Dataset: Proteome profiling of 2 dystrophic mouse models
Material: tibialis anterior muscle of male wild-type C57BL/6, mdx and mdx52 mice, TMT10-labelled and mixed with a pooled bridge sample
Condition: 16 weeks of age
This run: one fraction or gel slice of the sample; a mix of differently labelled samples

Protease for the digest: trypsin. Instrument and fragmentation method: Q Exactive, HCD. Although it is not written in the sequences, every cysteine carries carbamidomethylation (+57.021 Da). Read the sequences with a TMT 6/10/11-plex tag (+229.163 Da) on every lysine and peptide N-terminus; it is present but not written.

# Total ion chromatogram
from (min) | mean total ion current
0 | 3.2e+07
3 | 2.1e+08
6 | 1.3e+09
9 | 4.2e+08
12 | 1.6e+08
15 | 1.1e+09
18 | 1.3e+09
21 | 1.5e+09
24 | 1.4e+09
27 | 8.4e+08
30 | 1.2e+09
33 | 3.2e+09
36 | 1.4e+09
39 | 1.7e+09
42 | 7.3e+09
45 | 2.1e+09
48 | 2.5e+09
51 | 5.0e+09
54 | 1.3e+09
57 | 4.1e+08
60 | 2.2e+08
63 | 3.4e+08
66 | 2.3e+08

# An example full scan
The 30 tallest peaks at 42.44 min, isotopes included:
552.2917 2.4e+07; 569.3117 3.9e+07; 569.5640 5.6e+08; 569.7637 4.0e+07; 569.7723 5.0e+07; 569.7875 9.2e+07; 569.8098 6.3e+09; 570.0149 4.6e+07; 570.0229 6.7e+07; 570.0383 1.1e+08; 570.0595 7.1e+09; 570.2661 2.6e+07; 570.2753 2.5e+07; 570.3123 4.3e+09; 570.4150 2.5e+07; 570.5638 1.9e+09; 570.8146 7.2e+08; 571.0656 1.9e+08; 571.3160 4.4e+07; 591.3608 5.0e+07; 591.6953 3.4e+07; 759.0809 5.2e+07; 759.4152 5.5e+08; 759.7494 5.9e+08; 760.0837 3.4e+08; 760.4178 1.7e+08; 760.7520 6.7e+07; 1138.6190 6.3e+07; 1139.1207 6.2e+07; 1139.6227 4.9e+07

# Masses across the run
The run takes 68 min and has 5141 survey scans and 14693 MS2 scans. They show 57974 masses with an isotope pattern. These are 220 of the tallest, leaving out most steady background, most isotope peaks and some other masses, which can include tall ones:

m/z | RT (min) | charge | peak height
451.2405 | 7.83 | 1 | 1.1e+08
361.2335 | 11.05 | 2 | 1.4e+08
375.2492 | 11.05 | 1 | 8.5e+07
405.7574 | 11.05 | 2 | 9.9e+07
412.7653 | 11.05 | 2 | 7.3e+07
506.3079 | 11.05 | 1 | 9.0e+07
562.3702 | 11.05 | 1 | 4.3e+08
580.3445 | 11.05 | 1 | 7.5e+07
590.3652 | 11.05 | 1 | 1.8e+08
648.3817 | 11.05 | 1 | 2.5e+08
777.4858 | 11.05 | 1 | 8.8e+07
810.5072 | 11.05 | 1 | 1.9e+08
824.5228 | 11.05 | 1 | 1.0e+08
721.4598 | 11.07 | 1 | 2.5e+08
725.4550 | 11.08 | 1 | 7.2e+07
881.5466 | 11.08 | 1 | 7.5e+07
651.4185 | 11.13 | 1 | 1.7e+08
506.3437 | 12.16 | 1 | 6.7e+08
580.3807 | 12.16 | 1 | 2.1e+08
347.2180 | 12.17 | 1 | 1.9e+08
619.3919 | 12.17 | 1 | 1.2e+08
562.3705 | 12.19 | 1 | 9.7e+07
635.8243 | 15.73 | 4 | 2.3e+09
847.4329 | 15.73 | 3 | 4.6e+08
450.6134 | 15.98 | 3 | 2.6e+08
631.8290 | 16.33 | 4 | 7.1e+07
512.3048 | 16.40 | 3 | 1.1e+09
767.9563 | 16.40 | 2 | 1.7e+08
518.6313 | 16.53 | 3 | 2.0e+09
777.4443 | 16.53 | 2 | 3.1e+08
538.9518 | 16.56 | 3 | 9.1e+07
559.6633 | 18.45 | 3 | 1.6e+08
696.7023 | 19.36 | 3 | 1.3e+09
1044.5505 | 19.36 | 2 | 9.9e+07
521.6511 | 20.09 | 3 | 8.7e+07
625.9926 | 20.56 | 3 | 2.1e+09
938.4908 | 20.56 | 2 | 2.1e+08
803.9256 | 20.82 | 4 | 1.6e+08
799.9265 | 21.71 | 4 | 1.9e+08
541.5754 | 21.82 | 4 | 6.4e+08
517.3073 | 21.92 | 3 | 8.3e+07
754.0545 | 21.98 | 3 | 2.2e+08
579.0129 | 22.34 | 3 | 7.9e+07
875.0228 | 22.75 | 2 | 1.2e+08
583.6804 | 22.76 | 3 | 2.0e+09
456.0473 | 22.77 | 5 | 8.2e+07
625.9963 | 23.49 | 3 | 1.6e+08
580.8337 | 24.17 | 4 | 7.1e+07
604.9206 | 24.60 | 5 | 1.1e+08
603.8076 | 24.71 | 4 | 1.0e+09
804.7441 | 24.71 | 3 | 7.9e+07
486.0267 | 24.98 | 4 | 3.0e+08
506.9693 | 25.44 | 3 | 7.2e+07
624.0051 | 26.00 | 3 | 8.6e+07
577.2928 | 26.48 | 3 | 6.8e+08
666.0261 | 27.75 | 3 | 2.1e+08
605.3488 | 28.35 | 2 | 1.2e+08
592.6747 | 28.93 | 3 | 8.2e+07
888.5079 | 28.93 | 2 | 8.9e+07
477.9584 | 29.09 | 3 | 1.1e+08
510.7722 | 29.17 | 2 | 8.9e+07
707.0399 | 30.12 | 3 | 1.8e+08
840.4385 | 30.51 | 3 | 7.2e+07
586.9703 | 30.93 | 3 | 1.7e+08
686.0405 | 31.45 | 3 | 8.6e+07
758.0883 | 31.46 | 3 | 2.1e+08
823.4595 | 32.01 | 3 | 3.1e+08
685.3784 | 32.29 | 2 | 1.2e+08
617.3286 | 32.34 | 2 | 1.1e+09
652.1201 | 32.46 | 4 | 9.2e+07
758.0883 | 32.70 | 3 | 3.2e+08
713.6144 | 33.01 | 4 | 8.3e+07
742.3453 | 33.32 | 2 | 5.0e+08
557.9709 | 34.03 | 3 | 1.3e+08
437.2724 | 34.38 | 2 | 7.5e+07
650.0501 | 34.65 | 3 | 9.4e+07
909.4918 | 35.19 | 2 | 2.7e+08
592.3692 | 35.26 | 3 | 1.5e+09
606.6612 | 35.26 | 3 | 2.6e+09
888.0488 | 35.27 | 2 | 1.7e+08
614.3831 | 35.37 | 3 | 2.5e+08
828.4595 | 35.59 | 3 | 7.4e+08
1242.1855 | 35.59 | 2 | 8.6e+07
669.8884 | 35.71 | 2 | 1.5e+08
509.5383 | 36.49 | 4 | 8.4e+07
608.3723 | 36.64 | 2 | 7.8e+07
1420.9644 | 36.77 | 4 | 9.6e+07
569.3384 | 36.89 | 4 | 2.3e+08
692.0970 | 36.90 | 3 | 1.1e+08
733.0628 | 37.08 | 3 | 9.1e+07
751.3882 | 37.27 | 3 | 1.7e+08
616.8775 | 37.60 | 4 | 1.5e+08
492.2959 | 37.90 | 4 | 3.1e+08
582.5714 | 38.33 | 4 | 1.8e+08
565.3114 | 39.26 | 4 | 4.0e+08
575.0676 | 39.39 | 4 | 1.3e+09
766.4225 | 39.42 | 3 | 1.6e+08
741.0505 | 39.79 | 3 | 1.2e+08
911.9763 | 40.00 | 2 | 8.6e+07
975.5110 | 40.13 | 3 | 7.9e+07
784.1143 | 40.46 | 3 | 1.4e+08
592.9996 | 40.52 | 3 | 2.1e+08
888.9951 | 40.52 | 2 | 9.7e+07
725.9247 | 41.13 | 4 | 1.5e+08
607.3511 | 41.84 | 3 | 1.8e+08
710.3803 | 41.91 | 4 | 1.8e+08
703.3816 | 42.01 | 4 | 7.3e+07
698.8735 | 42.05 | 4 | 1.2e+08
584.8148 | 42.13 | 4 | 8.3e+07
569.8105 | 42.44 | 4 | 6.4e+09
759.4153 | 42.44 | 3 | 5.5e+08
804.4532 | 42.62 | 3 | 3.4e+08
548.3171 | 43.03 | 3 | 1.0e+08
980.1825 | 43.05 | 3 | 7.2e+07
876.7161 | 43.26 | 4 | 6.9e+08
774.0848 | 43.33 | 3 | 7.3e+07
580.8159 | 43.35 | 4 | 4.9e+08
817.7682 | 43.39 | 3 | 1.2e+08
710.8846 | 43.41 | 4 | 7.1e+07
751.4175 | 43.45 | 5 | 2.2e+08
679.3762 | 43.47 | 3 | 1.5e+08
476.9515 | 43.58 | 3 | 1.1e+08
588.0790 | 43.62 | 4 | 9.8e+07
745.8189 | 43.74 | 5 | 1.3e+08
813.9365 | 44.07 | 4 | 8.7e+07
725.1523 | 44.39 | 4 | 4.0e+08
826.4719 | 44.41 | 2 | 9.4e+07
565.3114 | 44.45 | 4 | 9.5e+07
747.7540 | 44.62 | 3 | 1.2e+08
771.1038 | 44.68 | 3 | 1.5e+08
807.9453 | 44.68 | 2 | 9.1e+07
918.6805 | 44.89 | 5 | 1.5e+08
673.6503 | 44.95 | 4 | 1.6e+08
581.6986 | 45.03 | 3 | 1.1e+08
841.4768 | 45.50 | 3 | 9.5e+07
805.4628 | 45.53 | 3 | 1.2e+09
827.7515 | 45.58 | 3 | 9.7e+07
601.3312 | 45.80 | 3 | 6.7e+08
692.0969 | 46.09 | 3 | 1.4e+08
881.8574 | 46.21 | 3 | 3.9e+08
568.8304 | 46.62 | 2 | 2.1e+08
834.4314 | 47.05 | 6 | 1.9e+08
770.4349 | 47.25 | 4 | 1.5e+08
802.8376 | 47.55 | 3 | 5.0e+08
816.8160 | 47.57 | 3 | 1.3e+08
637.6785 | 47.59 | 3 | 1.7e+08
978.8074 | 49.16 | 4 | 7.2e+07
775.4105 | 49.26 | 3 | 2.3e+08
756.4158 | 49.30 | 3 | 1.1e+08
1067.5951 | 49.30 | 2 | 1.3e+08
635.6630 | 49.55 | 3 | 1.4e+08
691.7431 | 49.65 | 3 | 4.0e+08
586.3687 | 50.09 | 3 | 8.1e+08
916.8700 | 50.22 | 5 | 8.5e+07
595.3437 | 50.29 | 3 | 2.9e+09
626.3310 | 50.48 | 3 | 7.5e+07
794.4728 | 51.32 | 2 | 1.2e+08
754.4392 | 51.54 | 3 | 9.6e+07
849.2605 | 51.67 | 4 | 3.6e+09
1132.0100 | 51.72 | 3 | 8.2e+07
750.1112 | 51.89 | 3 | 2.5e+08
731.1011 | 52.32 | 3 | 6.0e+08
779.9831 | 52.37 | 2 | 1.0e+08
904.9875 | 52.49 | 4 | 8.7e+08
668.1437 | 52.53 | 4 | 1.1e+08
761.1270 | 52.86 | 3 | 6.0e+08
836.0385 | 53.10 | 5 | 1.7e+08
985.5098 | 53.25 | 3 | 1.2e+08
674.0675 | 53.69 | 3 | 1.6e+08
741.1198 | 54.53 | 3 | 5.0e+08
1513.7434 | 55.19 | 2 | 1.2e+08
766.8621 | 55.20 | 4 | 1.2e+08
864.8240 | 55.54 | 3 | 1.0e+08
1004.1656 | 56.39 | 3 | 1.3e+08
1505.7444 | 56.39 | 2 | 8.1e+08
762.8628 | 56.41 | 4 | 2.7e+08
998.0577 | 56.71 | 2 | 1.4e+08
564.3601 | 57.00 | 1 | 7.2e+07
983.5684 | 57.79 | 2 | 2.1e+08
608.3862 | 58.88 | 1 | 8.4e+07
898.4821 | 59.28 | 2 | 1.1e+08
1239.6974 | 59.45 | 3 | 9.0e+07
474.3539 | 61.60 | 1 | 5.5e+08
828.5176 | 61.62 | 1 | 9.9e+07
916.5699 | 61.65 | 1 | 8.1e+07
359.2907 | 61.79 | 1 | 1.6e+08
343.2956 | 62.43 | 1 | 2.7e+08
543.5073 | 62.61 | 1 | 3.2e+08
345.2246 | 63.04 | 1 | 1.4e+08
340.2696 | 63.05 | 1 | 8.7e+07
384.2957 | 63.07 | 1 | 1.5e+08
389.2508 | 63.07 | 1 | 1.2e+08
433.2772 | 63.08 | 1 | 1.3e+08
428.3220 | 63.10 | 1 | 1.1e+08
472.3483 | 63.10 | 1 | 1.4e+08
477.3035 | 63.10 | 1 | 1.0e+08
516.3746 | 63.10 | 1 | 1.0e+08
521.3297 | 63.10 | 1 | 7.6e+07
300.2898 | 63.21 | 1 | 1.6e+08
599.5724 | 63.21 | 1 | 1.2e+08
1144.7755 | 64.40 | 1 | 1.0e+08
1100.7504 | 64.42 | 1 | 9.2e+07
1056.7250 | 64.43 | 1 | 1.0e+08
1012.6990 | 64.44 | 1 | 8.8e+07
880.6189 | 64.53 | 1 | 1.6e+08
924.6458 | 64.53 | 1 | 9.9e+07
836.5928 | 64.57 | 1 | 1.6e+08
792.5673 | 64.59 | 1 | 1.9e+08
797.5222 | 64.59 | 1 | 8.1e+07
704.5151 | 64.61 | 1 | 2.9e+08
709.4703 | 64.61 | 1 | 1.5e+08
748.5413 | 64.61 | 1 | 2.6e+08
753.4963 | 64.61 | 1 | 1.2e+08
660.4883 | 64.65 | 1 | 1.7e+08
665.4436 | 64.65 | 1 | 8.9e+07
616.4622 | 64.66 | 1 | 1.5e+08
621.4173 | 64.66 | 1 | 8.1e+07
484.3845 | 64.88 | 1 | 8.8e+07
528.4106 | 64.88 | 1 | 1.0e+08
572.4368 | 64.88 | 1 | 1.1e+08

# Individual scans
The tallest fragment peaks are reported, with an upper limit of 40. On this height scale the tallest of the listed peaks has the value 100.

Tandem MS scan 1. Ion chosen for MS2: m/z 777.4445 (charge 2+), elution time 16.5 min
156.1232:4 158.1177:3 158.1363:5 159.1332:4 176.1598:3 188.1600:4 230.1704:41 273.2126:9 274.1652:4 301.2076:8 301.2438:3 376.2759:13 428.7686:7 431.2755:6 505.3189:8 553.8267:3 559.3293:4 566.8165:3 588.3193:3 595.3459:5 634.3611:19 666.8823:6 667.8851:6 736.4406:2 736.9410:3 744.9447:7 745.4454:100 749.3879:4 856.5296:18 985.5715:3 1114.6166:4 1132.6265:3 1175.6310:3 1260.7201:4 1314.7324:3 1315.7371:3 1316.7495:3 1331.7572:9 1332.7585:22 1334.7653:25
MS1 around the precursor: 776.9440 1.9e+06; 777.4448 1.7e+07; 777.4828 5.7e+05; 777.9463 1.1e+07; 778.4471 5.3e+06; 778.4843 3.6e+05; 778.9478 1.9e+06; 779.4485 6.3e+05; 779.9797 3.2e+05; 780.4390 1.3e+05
Candidates:
#1 AM[+15.9949]KDEEK | 99%
Annotation: 230.1704 [intact tag]; 273.2126 [a1]; 301.2076 [b1]; 376.2759 [y1]; 505.3189 [y2]; 553.8267 [y5^2]; 634.3611 [y3]; 745.4454 [p-CH4SO^2]; 749.3879 [y4]; 856.5296 [b4-CH4SO]; 985.5715 [b5-CH4SO]; 1114.6166 [b6-CH4SO]

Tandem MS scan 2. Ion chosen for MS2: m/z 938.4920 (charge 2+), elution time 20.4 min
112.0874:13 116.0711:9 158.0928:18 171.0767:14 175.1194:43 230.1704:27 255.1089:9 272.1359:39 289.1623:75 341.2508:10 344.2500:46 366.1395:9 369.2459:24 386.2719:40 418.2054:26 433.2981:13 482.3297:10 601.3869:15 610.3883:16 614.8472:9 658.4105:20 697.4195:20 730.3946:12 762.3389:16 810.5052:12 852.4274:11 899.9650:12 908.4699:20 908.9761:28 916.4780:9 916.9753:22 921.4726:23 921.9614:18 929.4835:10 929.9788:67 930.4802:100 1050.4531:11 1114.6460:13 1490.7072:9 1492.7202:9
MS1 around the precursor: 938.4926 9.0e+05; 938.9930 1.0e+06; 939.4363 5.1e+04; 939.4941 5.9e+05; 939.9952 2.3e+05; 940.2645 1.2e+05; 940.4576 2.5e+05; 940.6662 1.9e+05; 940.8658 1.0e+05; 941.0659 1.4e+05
Candidates:
#1 RLQSIGTENTEENR | 90%
Annotation: 112.0874 [imm R-NH3]; 158.0928 [y1-NH3]; 175.1194 [y1]; 230.1704 [intact tag]; 272.1359 [y2-NH3]; 289.1623 [y2]; 386.2719 [b1]; 418.2054 [y3]; 482.3297 [b2-NH3]; 610.3883 [b3-NH3]; 614.8472 [b9^2]; 697.4195 [b4-NH3]; 762.3389 [y6]; 810.5052 [b5-NH3]; 929.4835 [p-H2O^2]; 929.9788 [p-NH3^2]; 930.4802 [p-NH3^2 13C]; 1114.6460 [b8]; 1490.7072 [y13]

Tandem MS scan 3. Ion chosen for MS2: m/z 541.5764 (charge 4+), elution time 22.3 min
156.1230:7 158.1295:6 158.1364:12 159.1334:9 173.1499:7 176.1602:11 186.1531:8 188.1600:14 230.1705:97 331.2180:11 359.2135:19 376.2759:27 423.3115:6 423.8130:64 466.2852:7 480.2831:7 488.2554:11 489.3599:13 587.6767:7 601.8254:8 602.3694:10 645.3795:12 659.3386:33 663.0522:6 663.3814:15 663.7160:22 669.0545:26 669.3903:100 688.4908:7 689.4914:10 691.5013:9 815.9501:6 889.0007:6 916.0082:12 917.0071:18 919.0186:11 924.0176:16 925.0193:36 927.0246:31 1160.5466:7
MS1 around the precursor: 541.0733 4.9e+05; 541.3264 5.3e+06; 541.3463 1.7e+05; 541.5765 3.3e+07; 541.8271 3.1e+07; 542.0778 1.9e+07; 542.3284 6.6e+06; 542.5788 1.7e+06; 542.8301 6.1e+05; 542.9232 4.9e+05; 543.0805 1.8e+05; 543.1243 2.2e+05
Candidates:
#1 EENKGGEDKLK | 99%
Annotation: 230.1705 [intact tag]; 331.2180 [a1]; 359.2135 [b1]; 376.2759 [y1]; 423.8130 [y3^2]; 480.2831 [b4^2]; 488.2554 [b2]; 489.3599 [y2]; 601.8254 [b7^2]; 602.3694 [y10^3]; 659.3386 [b8^2]

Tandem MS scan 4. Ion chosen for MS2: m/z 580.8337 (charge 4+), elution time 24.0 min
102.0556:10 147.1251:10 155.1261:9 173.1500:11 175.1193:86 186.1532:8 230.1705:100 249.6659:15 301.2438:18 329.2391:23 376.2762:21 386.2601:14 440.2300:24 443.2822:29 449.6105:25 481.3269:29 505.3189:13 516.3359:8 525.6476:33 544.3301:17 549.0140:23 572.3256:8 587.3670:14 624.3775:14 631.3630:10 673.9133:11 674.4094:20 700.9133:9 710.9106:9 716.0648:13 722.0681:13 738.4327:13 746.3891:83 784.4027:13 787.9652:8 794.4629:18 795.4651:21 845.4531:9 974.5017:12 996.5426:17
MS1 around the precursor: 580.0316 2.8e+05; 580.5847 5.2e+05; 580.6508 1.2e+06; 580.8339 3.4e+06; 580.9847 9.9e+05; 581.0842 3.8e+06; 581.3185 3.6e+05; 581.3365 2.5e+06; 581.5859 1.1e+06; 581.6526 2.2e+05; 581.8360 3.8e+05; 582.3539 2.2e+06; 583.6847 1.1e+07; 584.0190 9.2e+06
Candidates:
#1 VGGTSDVEVNEKKDR | 99%
Annotation: 102.0556 [imm E]; 175.1193 [y1]; 230.1705 [intact tag]; 301.2438 [a1]; 329.2391 [b1]; 386.2601 [b2]; 443.2822 [b3]; 449.6105 [y7^3]; 516.3359 [a4]; 525.6476 [y9^3]; 544.3301 [b4]; 624.3775 [y6^2]; 631.3630 [b5]; 673.9133 [y7^2]; 716.0648 [b14^3]; 738.4327 [y8^2]; 746.3891 [b6]; 787.9652 [y9^2]; 845.4531 [b7]; 974.5017 [b8]; 996.5426 [y14^2]

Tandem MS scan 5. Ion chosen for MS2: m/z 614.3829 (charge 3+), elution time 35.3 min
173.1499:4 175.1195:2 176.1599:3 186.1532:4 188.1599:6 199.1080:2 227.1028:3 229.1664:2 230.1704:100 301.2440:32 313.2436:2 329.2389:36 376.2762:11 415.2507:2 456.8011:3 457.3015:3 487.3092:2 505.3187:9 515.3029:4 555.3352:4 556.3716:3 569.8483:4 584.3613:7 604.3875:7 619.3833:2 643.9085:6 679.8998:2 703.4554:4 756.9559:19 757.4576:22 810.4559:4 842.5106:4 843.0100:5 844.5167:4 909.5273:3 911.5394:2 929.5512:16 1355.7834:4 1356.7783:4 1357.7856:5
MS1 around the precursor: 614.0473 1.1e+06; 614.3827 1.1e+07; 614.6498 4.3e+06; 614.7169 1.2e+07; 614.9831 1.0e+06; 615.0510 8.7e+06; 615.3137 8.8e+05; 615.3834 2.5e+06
Candidates:
#1 VPEKPEVVEK | 99%
Annotation: 199.1080 [int. PE-CO]; 227.1028 [int. PE]; 230.1704 [intact tag]; 301.2440 [a1]; 329.2389 [b1]; 376.2762 [y1]; 456.8011 [b4^2]; 457.3015 [b4^2 13C]; 487.3092 [y2-H2O]; 505.3187 [y2]; 555.3352 [b3]; 569.8483 [b6^2]; 584.3613 [int. PEK]; 604.3875 [y3]; 619.3833 [b7^2]; 643.9085 [y7^2]; 703.4554 [y4]; 756.9559 [y9^2]; 757.4576 [y9^2 13C]; 810.4559 [int. PEKPE]; 909.5273 [int. PEKPEV]; 911.5394 [y6-H2O]; 929.5512 [y6]

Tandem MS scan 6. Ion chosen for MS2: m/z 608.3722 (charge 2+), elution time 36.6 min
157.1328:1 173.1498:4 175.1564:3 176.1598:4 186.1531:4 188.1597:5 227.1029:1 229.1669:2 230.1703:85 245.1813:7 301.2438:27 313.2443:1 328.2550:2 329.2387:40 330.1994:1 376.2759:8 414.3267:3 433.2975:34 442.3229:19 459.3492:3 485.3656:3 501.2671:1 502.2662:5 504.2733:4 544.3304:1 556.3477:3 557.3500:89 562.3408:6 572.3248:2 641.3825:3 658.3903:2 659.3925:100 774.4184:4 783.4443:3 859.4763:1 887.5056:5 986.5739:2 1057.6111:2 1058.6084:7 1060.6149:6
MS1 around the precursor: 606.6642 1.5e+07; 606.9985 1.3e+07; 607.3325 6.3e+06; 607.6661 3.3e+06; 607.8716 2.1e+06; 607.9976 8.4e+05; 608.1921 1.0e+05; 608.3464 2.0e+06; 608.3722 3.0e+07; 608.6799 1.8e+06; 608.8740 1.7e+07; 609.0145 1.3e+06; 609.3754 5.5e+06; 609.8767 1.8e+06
Candidates:
#1 VLDPEGK | 99%
Annotation: 227.1029 [int. PE]; 230.1703 [intact tag]; 301.2438 [a1]; 329.2387 [b1]; 330.1994 [y4^2]; 376.2759 [y1]; 414.3267 [a2]; 433.2975 [y2]; 442.3229 [b2]; 544.3304 [y3-H2O]; 557.3500 [b3]; 562.3408 [y3]; 641.3825 [y4-H2O]; 659.3925 [y4]; 774.4184 [y5]; 783.4443 [b5]; 887.5056 [y6]

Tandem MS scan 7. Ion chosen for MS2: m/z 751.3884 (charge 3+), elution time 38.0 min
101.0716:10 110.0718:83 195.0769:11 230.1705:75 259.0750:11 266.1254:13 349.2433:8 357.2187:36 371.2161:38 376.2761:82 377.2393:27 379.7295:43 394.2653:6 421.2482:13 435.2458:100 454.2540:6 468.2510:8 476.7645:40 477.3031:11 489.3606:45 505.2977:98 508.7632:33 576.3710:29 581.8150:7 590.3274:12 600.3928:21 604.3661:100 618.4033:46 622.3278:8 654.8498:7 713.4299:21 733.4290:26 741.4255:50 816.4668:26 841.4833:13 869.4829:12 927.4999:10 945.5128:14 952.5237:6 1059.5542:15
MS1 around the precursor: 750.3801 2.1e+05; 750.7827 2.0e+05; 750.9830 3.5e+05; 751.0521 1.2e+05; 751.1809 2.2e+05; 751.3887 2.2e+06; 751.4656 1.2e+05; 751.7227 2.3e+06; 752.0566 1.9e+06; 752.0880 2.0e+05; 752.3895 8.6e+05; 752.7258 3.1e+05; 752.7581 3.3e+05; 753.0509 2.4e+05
Candidates:
#1 FQVHQM[+15.9949]LNEM[+15.9949]DELK | 99%
Annotation: 101.0716 [imm Q]; 110.0718 [imm H]; 230.1705 [intact tag]; 266.1254 [int. HQ]; 349.2433 [a1]; 371.2161 [b4^2]; 376.2761 [y1]; 377.2393 [b1]; 435.2458 [b5^2]; 477.3031 [a2]; 489.3606 [y2]; 505.2977 [b2]; 508.7632 [b6^2]; 576.3710 [a3]; 600.3928 [y3-H2O]; 604.3661 [b3]; 618.4033 [y3]; 622.3278 [b8^2]; 713.4299 [a4]; 733.4290 [y4]; 741.4255 [b4]; 816.4668 [y5-CH4SO]; 841.4833 [a5]; 869.4829 [b5]; 945.5128 [y6-CH4SO]; 952.5237 [b6-CH4SO]; 1059.5542 [y7-CH4SO]

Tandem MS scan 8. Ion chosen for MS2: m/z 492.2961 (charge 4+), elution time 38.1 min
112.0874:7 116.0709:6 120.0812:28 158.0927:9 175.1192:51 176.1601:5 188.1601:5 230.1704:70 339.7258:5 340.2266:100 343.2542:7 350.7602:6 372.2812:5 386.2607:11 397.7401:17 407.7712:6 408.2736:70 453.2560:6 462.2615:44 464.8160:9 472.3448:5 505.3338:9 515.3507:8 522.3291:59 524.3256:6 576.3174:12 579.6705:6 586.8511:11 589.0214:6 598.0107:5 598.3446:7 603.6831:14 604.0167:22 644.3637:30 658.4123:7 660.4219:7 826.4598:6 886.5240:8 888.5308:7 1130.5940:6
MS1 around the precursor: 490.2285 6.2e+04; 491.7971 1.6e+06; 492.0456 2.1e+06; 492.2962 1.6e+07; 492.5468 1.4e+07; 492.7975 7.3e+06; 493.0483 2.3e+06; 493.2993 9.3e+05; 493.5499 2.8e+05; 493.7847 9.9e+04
Candidates:
#1 LKDIDEDFKR | 99%
Annotation: 112.0874 [imm R-NH3]; 120.0812 [imm F]; 158.0927 [y1-NH3]; 175.1192 [y1]; 230.1704 [intact tag]; 340.2266 [y3^2]; 343.2542 [b1]; 350.7602 [b2^2]; 397.7401 [y4^2]; 408.2736 [b3^2]; 453.2560 [y5-H2O^2]; 462.2615 [y5^2]; 464.8160 [b4^2]; 505.3338 [int. FK]; 515.3507 [y2-NH3]; 522.3291 [b5^2]; 576.3174 [y7^2]; 586.8511 [b6^2]; 644.3637 [b7^2]

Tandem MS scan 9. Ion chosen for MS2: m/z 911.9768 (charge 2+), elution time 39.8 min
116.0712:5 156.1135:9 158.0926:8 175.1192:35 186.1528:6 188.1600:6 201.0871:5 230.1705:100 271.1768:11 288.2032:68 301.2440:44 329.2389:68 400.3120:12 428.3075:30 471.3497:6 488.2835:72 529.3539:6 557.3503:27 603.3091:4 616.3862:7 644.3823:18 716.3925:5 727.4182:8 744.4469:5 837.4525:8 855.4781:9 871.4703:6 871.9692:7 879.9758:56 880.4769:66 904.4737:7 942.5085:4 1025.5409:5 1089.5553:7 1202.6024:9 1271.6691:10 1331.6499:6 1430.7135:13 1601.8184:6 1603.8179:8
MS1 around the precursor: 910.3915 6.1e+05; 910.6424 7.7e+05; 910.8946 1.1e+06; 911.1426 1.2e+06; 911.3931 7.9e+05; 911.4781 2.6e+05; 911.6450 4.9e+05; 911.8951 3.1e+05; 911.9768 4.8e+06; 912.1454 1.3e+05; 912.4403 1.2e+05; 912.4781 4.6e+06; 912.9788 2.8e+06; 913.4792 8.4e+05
Candidates:
#1 VVESM[+15.9949]QSTLDAEIR | 99%
Annotation: 158.0926 [y1-NH3]; 175.1192 [y1]; 201.0871 [int. AE]; 230.1705 [intact tag]; 271.1768 [y2-NH3]; 288.2032 [y2]; 301.2440 [a1]; 329.2389 [b1]; 400.3120 [a2]; 428.3075 [b2]; 488.2835 [y4]; 529.3539 [a3]; 557.3503 [b3]; 603.3091 [y5]; 616.3862 [a4]; 644.3823 [b4]; 716.3925 [y6]; 727.4182 [b5-CH4SO]; 855.4781 [b6-CH4SO]; 879.9758 [p-CH4SO^2]; 880.4769 [p-CH4SO^2 13C]; 904.4737 [y8]; 942.5085 [b7-CH4SO]; 1089.5553 [b8-H2O]; 1202.6024 [y11-CH4SO]; 1271.6691 [b10-CH4SO]; 1331.6499 [y12-CH4SO]; 1430.7135 [y13-CH4SO]

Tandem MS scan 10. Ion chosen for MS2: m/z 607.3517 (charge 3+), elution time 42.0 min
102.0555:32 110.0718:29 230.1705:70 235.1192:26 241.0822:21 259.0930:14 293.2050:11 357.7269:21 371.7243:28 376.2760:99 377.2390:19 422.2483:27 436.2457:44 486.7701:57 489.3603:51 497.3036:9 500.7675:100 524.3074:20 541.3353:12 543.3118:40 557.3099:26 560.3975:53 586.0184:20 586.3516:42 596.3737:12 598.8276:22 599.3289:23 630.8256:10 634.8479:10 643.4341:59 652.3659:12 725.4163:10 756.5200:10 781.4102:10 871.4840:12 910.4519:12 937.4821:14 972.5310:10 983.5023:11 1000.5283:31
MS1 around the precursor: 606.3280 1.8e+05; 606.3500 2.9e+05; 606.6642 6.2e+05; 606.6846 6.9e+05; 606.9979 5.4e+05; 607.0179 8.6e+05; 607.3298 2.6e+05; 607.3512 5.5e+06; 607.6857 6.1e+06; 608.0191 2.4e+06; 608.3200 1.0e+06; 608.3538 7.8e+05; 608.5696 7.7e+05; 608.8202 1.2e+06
Candidates:
#1 RQVEEEIM[+15.9949]ALK | 99%
Annotation: 102.0555 [imm E]; 230.1705 [intact tag]; 241.0822 [int. EE-H2O]; 259.0930 [int. EE]; 371.7243 [b4^2]; 376.2760 [y1]; 436.2457 [b5^2]; 489.3603 [y2]; 497.3036 [b2-NH3]; 500.7675 [b6^2]; 557.3099 [b7^2]; 560.3975 [y3]; 586.0184 [p-CH4SO^3]; 586.3516 [p-CH4SO^3 13C]; 596.3737 [b3-NH3]; 630.8256 [b8^2]; 643.4341 [y4-CH4SO]; 725.4163 [b4-NH3]; 756.5200 [y5-CH4SO]; 871.4840 [b5]; 972.5310 [a6]; 983.5023 [b6-NH3]; 1000.5283 [b6]

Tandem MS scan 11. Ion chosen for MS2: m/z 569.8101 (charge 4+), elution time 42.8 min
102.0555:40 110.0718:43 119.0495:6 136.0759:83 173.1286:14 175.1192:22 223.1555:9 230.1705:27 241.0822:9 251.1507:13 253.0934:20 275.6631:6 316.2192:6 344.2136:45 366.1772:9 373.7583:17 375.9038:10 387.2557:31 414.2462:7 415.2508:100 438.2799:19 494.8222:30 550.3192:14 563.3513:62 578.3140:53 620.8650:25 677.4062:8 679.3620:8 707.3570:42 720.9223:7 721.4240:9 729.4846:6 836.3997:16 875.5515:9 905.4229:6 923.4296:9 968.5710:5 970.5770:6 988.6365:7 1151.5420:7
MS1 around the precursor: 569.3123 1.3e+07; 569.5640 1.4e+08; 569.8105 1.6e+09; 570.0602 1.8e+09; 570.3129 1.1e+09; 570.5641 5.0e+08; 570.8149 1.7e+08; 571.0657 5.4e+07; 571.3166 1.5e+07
Candidates:
#1 NAYEESLDHLETLKR | 90%
Annotation: 102.0555 [imm E]; 110.0718 [imm H]; 136.0759 [imm Y]; 175.1192 [y1]; 223.1555 [int. HL-CO]; 230.1705 [intact tag]; 251.1507 [int. HL]; 253.0934 [int. DH]; 316.2192 [a1]; 344.2136 [b1]; 366.1772 [int. LDH]; 373.7583 [y4^2]; 375.9038 [y7^3]; 387.2557 [a2]; 414.2462 [y8^3]; 415.2508 [b2]; 438.2799 [y5^2]; 494.8222 [y6^2]; 550.3192 [a3]; 563.3513 [y7^2]; 578.3140 [b3]; 620.8650 [y8^2]; 677.4062 [y9^2]; 679.3620 [a4]; 707.3570 [b4]; 720.9223 [y10^2]; 721.4240 [y10^2 13C]; 729.4846 [y4-NH3]; 836.3997 [b5]; 875.5515 [y5]; 905.4229 [b6-H2O]; 923.4296 [b6]; 988.6365 [y6]; 1151.5420 [b8]

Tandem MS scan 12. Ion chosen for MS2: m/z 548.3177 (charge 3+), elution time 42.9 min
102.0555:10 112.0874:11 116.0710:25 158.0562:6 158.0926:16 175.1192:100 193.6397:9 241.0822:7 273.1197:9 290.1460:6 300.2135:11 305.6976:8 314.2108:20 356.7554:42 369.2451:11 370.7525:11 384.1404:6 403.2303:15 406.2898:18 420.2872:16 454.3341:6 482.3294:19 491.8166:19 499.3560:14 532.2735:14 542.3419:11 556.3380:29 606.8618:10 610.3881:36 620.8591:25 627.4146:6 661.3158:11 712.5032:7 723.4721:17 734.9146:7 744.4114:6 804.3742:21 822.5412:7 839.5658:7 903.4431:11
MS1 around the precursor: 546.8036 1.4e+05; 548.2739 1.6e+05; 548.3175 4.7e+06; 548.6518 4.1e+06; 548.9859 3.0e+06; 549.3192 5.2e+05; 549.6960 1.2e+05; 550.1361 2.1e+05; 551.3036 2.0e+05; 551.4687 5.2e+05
Candidates:
#1 RIQLLEEELDR | 99%
Annotation: 102.0555 [imm E]; 112.0874 [imm R-NH3]; 158.0926 [y1-NH3]; 175.1192 [y1]; 193.6397 [b1^2]; 273.1197 [y2-NH3]; 290.1460 [y2]; 305.6976 [b3-NH3^2]; 314.2108 [b3^2]; 370.7525 [b4^2]; 403.2303 [y3]; 482.3294 [b2-NH3]; 491.8166 [b6^2]; 499.3560 [b2]; 532.2735 [y4]; 556.3380 [b7^2]; 610.3881 [b3-NH3]; 620.8591 [b8^2]; 627.4146 [b3]; 661.3158 [y5]; 723.4721 [b4-NH3]; 734.9146 [b10^2]; 903.4431 [y7]

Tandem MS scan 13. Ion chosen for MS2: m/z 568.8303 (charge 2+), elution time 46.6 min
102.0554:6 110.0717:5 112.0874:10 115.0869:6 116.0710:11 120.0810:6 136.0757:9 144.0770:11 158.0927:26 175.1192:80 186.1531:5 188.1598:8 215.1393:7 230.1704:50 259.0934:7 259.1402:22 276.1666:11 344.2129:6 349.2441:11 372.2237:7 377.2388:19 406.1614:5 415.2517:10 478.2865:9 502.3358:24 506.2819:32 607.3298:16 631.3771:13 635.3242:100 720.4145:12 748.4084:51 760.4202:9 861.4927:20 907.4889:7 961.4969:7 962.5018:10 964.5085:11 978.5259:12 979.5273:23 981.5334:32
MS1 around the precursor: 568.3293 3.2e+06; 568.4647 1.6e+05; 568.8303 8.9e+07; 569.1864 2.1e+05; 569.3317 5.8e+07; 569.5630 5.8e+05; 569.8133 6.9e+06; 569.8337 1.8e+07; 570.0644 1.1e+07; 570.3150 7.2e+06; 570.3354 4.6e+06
Candidates:
#1 FEEILTR | 99%
Annotation: 102.0554 [imm E]; 112.0874 [imm R-NH3]; 120.0810 [imm F]; 158.0927 [y1-NH3]; 175.1192 [y1]; 215.1393 [int. LT]; 230.1704 [intact tag]; 259.0934 [int. EE]; 259.1402 [y2-NH3]; 276.1666 [y2]; 349.2441 [a1]; 372.2237 [y3-NH3]; 377.2388 [b1]; 478.2865 [a2]; 502.3358 [y4]; 506.2819 [b2]; 607.3298 [a3]; 631.3771 [y5]; 635.3242 [b3]; 720.4145 [a4]; 748.4084 [b4]; 760.4202 [y6]; 861.4927 [b5]

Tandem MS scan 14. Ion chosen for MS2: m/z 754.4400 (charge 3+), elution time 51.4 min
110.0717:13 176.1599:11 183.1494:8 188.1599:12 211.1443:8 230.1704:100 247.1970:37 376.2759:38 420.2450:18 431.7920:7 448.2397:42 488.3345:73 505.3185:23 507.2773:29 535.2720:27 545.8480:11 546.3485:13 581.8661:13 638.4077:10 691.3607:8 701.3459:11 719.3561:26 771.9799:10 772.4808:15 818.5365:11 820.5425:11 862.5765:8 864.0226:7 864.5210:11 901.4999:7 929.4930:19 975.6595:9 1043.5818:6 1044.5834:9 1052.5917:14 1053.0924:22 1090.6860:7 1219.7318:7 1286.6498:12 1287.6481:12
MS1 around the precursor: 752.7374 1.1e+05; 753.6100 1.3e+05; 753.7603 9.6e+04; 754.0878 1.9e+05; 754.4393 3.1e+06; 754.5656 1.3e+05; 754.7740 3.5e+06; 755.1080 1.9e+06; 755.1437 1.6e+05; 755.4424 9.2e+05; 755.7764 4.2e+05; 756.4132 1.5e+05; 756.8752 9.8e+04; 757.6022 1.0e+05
Candidates:
#1 W[+31.9898]SPSPLIEDLKEK | 90%
Annotation: 183.1494 [int. PL-CO]; 211.1443 [int. PL]; 230.1704 [intact tag]; 376.2759 [y1]; 420.2450 [a1]; 431.7920 [y3^2]; 448.2397 [b1]; 488.3345 [y4^2]; 505.3185 [y2]; 507.2773 [a2]; 535.2720 [b2]; 545.8480 [y5^2]; 546.3485 [y5^2 13C]; 691.3607 [a4]; 701.3459 [b4-H2O]; 719.3561 [b4]; 771.9799 [y9^2]; 772.4808 [y9^2 13C]; 862.5765 [y3]; 864.0226 [y11^2]; 864.5210 [y11^2 13C]; 901.4999 [a6]; 929.4930 [b6]; 975.6595 [y4]; 1090.6860 [y5]; 1219.7318 [y6]; 1286.6498 [b9]; 1287.6481 [b9 13C]

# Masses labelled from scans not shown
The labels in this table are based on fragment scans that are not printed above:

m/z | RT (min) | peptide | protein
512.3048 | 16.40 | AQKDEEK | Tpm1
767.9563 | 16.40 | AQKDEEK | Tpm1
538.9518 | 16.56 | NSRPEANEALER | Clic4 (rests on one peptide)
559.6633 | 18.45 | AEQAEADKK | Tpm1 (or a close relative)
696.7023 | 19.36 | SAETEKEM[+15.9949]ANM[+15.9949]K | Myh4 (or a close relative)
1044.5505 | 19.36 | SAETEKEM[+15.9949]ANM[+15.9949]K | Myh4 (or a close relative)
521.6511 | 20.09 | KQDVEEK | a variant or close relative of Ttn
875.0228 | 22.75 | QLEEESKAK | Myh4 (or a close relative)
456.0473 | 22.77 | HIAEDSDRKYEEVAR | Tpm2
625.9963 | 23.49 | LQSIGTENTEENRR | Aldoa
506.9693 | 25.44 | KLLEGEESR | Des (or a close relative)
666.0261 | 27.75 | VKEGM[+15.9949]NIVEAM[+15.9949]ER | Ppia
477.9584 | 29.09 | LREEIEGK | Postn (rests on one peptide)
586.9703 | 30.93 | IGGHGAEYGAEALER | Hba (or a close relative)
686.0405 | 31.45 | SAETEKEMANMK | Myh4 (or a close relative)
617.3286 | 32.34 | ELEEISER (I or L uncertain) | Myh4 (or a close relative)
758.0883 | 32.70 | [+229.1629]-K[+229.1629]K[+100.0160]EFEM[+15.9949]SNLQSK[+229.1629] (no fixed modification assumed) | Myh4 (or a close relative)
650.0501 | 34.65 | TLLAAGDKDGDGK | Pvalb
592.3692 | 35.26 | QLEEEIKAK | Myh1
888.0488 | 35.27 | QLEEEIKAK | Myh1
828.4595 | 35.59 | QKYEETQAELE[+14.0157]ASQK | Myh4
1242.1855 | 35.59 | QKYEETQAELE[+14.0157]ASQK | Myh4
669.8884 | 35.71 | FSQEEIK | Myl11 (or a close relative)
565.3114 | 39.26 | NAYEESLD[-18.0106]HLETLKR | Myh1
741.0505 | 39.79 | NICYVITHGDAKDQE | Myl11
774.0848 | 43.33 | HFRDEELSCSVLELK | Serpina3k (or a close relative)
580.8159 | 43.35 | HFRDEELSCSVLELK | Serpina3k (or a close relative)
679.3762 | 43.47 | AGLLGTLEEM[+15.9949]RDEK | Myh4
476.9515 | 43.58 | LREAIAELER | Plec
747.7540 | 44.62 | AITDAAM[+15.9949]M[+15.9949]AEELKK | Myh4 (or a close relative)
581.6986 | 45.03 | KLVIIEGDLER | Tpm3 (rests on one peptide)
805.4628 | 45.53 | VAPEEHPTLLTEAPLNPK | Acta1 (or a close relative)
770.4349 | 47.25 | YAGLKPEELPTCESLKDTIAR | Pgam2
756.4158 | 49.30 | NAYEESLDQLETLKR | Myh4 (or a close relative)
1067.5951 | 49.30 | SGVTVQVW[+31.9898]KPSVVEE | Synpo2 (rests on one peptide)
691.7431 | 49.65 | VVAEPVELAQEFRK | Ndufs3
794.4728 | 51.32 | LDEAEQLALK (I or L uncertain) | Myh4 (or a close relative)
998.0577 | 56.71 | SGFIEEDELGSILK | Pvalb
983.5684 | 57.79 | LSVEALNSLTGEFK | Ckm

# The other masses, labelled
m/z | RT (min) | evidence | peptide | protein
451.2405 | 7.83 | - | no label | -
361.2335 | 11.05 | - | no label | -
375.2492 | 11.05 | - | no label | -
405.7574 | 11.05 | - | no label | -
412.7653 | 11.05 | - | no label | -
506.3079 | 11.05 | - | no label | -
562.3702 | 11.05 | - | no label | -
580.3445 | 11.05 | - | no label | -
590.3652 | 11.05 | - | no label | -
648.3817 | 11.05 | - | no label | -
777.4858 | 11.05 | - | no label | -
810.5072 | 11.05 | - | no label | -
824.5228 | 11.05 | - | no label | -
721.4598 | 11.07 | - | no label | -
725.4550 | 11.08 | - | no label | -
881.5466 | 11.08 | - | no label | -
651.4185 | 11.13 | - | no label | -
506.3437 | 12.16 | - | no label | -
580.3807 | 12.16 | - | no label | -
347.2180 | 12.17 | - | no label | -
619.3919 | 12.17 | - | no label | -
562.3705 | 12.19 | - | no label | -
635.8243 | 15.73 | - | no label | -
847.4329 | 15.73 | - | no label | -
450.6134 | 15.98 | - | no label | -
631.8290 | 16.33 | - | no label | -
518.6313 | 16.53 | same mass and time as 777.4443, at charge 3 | AM[+15.9949]KDEEK | Tpm2 (or a close relative)
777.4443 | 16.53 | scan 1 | AM[+15.9949]KDEEK | Tpm2 (or a close relative)
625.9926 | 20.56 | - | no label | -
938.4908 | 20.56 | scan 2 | RLQSIGTENTEENR | Aldoa
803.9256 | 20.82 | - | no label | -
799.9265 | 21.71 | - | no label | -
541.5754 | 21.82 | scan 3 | EENKGGEDKLK | Ywhae
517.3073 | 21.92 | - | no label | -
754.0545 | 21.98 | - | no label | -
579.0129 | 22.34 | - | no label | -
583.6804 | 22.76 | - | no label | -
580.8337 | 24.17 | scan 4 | VGGTSDVEVNEKKDR | Hspd1
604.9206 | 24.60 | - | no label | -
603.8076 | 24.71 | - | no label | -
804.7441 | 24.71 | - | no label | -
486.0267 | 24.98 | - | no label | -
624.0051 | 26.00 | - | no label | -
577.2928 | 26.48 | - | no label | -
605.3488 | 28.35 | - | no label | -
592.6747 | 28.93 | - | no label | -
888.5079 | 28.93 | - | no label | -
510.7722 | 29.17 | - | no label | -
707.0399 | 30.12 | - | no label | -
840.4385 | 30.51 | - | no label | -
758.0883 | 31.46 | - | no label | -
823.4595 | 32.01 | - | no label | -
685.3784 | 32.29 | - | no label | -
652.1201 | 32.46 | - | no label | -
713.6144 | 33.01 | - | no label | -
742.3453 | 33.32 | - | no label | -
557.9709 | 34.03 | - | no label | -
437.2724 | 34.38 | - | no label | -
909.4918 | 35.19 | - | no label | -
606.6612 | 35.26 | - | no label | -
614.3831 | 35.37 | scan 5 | VPEKPEVVEK | Ttn
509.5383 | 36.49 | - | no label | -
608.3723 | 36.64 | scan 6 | VLDPEGK | Myl11 (or a close relative)
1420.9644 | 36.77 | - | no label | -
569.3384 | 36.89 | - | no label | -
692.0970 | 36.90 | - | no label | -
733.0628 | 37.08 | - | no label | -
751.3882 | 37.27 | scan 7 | FQVHQM[+15.9949]LNEM[+15.9949]DELK | Ampd1
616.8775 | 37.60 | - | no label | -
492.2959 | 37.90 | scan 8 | LKDIDEDFKR | Atl2
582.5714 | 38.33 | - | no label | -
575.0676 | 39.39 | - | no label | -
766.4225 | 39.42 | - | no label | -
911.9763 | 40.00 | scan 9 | VVESM[+15.9949]QSTLDAEIR | Myh4 (or a close relative)
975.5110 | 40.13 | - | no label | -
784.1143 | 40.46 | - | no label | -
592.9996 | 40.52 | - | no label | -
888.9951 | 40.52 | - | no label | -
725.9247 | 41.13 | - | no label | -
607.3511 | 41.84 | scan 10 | RQVEEEIM[+15.9949]ALK | Plec
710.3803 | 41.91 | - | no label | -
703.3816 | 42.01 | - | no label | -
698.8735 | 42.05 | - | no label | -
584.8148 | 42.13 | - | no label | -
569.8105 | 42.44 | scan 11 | NAYEESLDHLETLKR | Myh1
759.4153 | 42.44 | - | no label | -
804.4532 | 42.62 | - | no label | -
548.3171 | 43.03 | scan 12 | RIQLLEEELDR | Tpm4
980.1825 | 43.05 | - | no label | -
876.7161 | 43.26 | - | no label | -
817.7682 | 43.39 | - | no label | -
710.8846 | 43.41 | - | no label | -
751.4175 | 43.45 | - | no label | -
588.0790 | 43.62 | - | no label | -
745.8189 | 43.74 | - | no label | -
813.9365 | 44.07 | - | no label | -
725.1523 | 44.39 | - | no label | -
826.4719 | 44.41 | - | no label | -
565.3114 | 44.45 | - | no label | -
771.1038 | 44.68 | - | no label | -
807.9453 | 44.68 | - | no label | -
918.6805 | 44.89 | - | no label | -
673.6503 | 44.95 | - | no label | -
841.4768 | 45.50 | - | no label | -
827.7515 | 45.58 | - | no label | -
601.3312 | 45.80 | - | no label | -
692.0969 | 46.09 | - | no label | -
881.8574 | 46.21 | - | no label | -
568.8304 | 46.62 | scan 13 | FEEILTR | Ckm
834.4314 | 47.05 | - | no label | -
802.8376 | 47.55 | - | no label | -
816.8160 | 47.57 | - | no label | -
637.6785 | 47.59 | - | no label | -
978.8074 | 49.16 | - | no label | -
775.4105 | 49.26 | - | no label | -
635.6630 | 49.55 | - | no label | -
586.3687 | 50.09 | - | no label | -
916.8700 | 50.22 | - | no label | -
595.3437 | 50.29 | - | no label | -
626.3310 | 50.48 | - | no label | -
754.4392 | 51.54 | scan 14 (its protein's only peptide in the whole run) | W[+31.9898]SPSPLIEDLKEK | Acad10 (rests on one peptide)
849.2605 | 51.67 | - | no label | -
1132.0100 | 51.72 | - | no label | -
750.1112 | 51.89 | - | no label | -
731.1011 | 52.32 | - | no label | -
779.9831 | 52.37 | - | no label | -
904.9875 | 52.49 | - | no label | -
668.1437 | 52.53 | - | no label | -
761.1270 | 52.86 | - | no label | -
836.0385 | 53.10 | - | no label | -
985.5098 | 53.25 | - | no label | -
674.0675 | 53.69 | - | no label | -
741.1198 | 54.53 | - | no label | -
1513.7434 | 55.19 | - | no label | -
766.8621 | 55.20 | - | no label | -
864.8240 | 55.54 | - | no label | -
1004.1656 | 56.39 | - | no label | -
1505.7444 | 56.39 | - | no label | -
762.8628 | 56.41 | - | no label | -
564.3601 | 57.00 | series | likely an ethoxylated polymer, in a series with steps of C2H4O | -
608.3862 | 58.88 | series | likely an ethoxylated polymer, in a series with steps of C2H4O | -
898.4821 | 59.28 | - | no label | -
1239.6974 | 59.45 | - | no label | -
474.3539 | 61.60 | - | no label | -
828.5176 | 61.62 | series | likely an ethoxylated polymer, in a series with steps of C2H4O | -
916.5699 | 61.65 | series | likely an ethoxylated polymer, in a series with steps of C2H4O | -
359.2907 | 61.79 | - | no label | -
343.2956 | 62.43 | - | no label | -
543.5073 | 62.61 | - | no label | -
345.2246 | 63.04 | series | likely an ethoxylated polymer, in a series with steps of C2H4O | -
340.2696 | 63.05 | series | likely an ethoxylated polymer, in a series with steps of C2H4O | -
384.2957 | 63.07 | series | likely an ethoxylated polymer, in a series with steps of C2H4O | -
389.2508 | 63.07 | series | likely an ethoxylated polymer, in a series with steps of C2H4O | -
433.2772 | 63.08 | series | likely an ethoxylated polymer, in a series with steps of C2H4O | -
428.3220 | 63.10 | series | likely an ethoxylated polymer, in a series with steps of C2H4O | -
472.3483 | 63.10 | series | likely an ethoxylated polymer, in a series with steps of C2H4O | -
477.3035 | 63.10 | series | likely an ethoxylated polymer, in a series with steps of C2H4O | -
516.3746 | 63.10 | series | likely an ethoxylated polymer, in a series with steps of C2H4O | -
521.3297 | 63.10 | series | likely an ethoxylated polymer, in a series with steps of C2H4O | -
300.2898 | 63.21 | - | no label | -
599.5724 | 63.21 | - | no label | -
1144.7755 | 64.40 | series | likely an ethoxylated polymer, in a series with steps of C2H4O | -
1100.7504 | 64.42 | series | likely an ethoxylated polymer, in a series with steps of C2H4O | -
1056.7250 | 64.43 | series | likely an ethoxylated polymer, in a series with steps of C2H4O | -
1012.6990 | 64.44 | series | likely an ethoxylated polymer, in a series with steps of C2H4O | -
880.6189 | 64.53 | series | likely an ethoxylated polymer, in a series with steps of C2H4O | -
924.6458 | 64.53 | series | likely an ethoxylated polymer, in a series with steps of C2H4O | -
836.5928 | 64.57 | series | likely an ethoxylated polymer, in a series with steps of C2H4O | -
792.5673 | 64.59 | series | likely an ethoxylated polymer, in a series with steps of C2H4O | -
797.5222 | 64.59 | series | likely an ethoxylated polymer, in a series with steps of C2H4O | -
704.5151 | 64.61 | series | likely an ethoxylated polymer, in a series with steps of C2H4O | -
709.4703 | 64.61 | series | likely an ethoxylated polymer, in a series with steps of C2H4O | -
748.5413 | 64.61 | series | likely an ethoxylated polymer, in a series with steps of C2H4O | -
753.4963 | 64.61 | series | likely an ethoxylated polymer, in a series with steps of C2H4O | -
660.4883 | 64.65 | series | likely an ethoxylated polymer, in a series with steps of C2H4O | -
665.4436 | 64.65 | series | likely an ethoxylated polymer, in a series with steps of C2H4O | -
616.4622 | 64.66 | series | likely an ethoxylated polymer, in a series with steps of C2H4O | -
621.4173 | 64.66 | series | likely an ethoxylated polymer, in a series with steps of C2H4O | -
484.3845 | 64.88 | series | likely an ethoxylated polymer, in a series with steps of C2H4O | -
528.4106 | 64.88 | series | likely an ethoxylated polymer, in a series with steps of C2H4O | -
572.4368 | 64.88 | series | likely an ethoxylated polymer, in a series with steps of C2H4O | -

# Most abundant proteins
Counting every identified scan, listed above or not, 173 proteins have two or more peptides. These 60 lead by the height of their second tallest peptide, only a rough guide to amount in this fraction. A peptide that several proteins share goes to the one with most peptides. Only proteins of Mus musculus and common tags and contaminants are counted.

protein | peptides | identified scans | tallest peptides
Myosin-1 (Myh1, Q5SX40) | 41 | 81 | 6.4e+09 1.5e+09 8.7e+07
Actin, alpha skeletal muscle (Acta1, P68134) | 19 | 41 | 4.6e+09 1.2e+09 1.1e+08
Myosin-4 (Myh4, Q5SX39) | 123 | 205 | 1.3e+09 1.1e+09 7.4e+08
Creatine kinase M-type (Ckm, P07310) | 18 | 31 | 2.1e+08 2.1e+08 3.9e+07
Fructose-bisphosphate aldolase A (Aldoa, P05064) | 22 | 28 | 2.4e+08 2.1e+08 1.6e+08
Tropomyosin alpha-1 chain (Tpm1, P58771) | 30 | 45 | 1.7e+08 1.6e+08 1.6e+08
Myosin regulatory light chain 11 (Myl11, P97457) | 13 | 24 | 1.5e+08 1.2e+08 7.8e+07
Plectin (Plec, Q9QXS1) | 15 | 18 | 1.8e+08 1.1e+08 8.5e+06
Tropomyosin alpha-4 chain (Tpm4, Q6IRU2) | 3 | 8 | 1.0e+08 1.0e+08 8.6e+05
Parvalbumin alpha (Pvalb, P32848) | 11 | 16 | 1.4e+08 9.4e+07 1.8e+07
Titin (Ttn, A2ASS6) | 228 | 259 | 2.5e+08 8.7e+07 3.1e+07
Tropomyosin beta chain (Tpm2, P58774) | 19 | 31 | 3.1e+08 8.2e+07 5.6e+07
Pyruvate kinase PKM (Pkm, P52480) | 14 | 17 | 6.7e+07 4.9e+07 3.0e+07
Sarcoplasmic/endoplasmic reticulum calcium ATPase 1 (Atp2a1, Q8R429) | 29 | 32 | 5.2e+07 4.7e+07 2.9e+07
Myosin light chain 1/3, skeletal muscle isoform (Myl1, P05977) | 14 | 18 | 7.0e+07 4.2e+07 3.3e+07
Phosphoglycerate kinase 1 (Pgk1, P09411) | 7 | 8 | 6.1e+07 4.0e+07 4.9e+06
Kinectin (Ktn1, Q61595) | 4 | 5 | 6.1e+07 3.6e+07 2.8e+06
Phosphoglycerate mutase 2 (Pgam2, O70250) | 6 | 10 | 1.5e+08 3.5e+07 2.4e+07
Desmin (Des, P31001) | 12 | 15 | 7.2e+07 3.2e+07 5.6e+06
ATP synthase F(1) complex subunit alpha, mitochondrial (Atp5f1a, Q03265) | 18 | 20 | 3.4e+07 2.7e+07 8.2e+06
Nebulin (Neb, A0A571BF58) | 54 | 65 | 4.2e+07 2.6e+07 1.9e+07
Calsequestrin-1 (Casq1, O09165) | 10 | 12 | 4.9e+07 2.6e+07 2.5e+07
Alpha-actinin-3 (Actn3, O88990) | 31 | 40 | 2.6e+07 2.2e+07 1.6e+07
Myosin-binding protein C, fast-type (Mybpc2, Q5XKE0) | 20 | 23 | 6.2e+07 2.1e+07 9.4e+06
Glycogen phosphorylase, muscle form (Pygm, Q9WUB3) | 26 | 31 | 3.1e+07 1.9e+07 1.9e+07
Peptidyl-prolyl cis-trans isomerase A (Ppia, P17742) | 4 | 13 | 2.1e+08 1.8e+07 8.3e+05
Troponin C, skeletal muscle (Tnnc2, P20801) | 8 | 12 | 2.1e+07 1.8e+07 1.0e+07
Glyceraldehyde-3-phosphate dehydrogenase (Gapdh, P16858) | 10 | 11 | 2.6e+07 1.8e+07 7.6e+06
Heterogeneous nuclear ribonucleoprotein U (Hnrnpu, Q8VEK3) | 3 | 4 | 2.7e+07 1.8e+07 7.3e+05
Hemoglobin subunit beta-1 (Hbb-b1, P02088) | 5 | 7 | 3.1e+07 1.6e+07 1.1e+07
Heat shock cognate 71 kDa protein (Hspa8, P63017) | 5 | 5 | 4.8e+07 1.4e+07 2.1e+06
Dystrophin (Dmd, P11531) | 2 | 3 | 4.1e+07 1.4e+07
Troponin T, fast skeletal muscle (Tnnt3, Q9QZ47) | 14 | 20 | 1.3e+07 1.3e+07 1.1e+07
ATP synthase F(1) complex catalytic subunit beta, mitochondrial (Atp5f1b, P56480) | 16 | 18 | 1.3e+07 1.3e+07 3.8e+06
Malate dehydrogenase, mitochondrial (Mdh2, P08249) | 9 | 9 | 1.7e+07 1.3e+07 7.2e+06
Hemoglobin subunit alpha (Hba, P01942) | 3 | 7 | 1.7e+08 1.3e+07 2.4e+06
Radixin (Rdx, P26043) | 4 | 6 | 5.3e+07 1.1e+07 6.4e+06
Triosephosphate isomerase (Tpi1, P17751) | 6 | 7 | 3.0e+07 1.0e+07 2.2e+06
Myoglobin (Mb, P04247) | 5 | 7 | 9.9e+06 9.7e+06 8.8e+06
Alpha-actinin-2 (Actn2, Q9JI91) | 15 | 17 | 1.4e+07 9.2e+06 8.0e+06
Beta-enolase (Eno3, P21550) | 18 | 18 | 1.7e+07 9.0e+06 5.1e+06
Myomesin 2 (Myom2, Q14BI5) | 14 | 15 | 6.4e+07 8.9e+06 4.3e+06
Collagen alpha-1(I) chain (Col1a1, P11087) | 9 | 10 | 1.8e+07 8.8e+06 8.2e+06
Myosin-3 (Myh3, P13541) | 2 | 4 | 2.5e+07 8.5e+06
Voltage-dependent L-type calcium channel subunit alpha-1S (Cacna1s, Q02789) | 2 | 2 | 2.8e+07 8.2e+06
Myosin-binding protein C, slow-type (Mybpc1, Q6P6L5) | 16 | 18 | 1.4e+07 8.0e+06 6.7e+06
Ryanodine receptor 1 (Ryr1, E9PZQ0) | 10 | 12 | 4.2e+07 7.6e+06 4.7e+06
60 kDa heat shock protein, mitochondrial (Hspd1, P63038) | 3 | 4 | 7.1e+07 7.4e+06 9.9e+05
L-lactate dehydrogenase A chain (Ldha, P06151) | 10 | 11 | 1.3e+07 7.3e+06 4.4e+06
Troponin I, fast skeletal muscle (Tnni2, P13412) | 7 | 8 | 7.7e+06 7.0e+06 5.1e+06
1,4-alpha-glucan-branching enzyme (Gbe1, Q9D6Y9) | 2 | 3 | 6.5e+07 7.0e+06
Malate dehydrogenase, cytoplasmic (Mdh1, P14152) | 3 | 4 | 3.3e+07 6.7e+06 4.6e+05
Myosin-2 (Myh2, G3UW82) | 7 | 11 | 6.5e+07 6.2e+06 5.6e+06
Heterogeneous nuclear ribonucleoprotein A/B (Hnrnpab, Q99020) | 2 | 2 | 7.3e+06 6.2e+06
Unconventional myosin-XVIIIa (Myo18a, A0A4Y5WWJ7) | 4 | 6 | 1.1e+07 5.6e+06 2.2e+06
Albumin (Alb, P07724) | 17 | 19 | 1.0e+07 5.5e+06 3.0e+06
ADP/ATP translocase 1 (Slc25a4, P48962) | 9 | 10 | 8.1e+06 5.5e+06 4.9e+06
Early endosome antigen 1 (Eea1, Q8BL66) | 2 | 3 | 7.3e+06 5.1e+06
Non-selective voltage-gated ion channel VDAC1 (Vdac1, Q60932) | 3 | 4 | 5.1e+06 4.5e+06 1.7e+06
Cardiomyopathy-associated protein 5 (Cmya5, Q70KF4) | 3 | 5 | 9.1e+06 4.2e+06 2.0e+06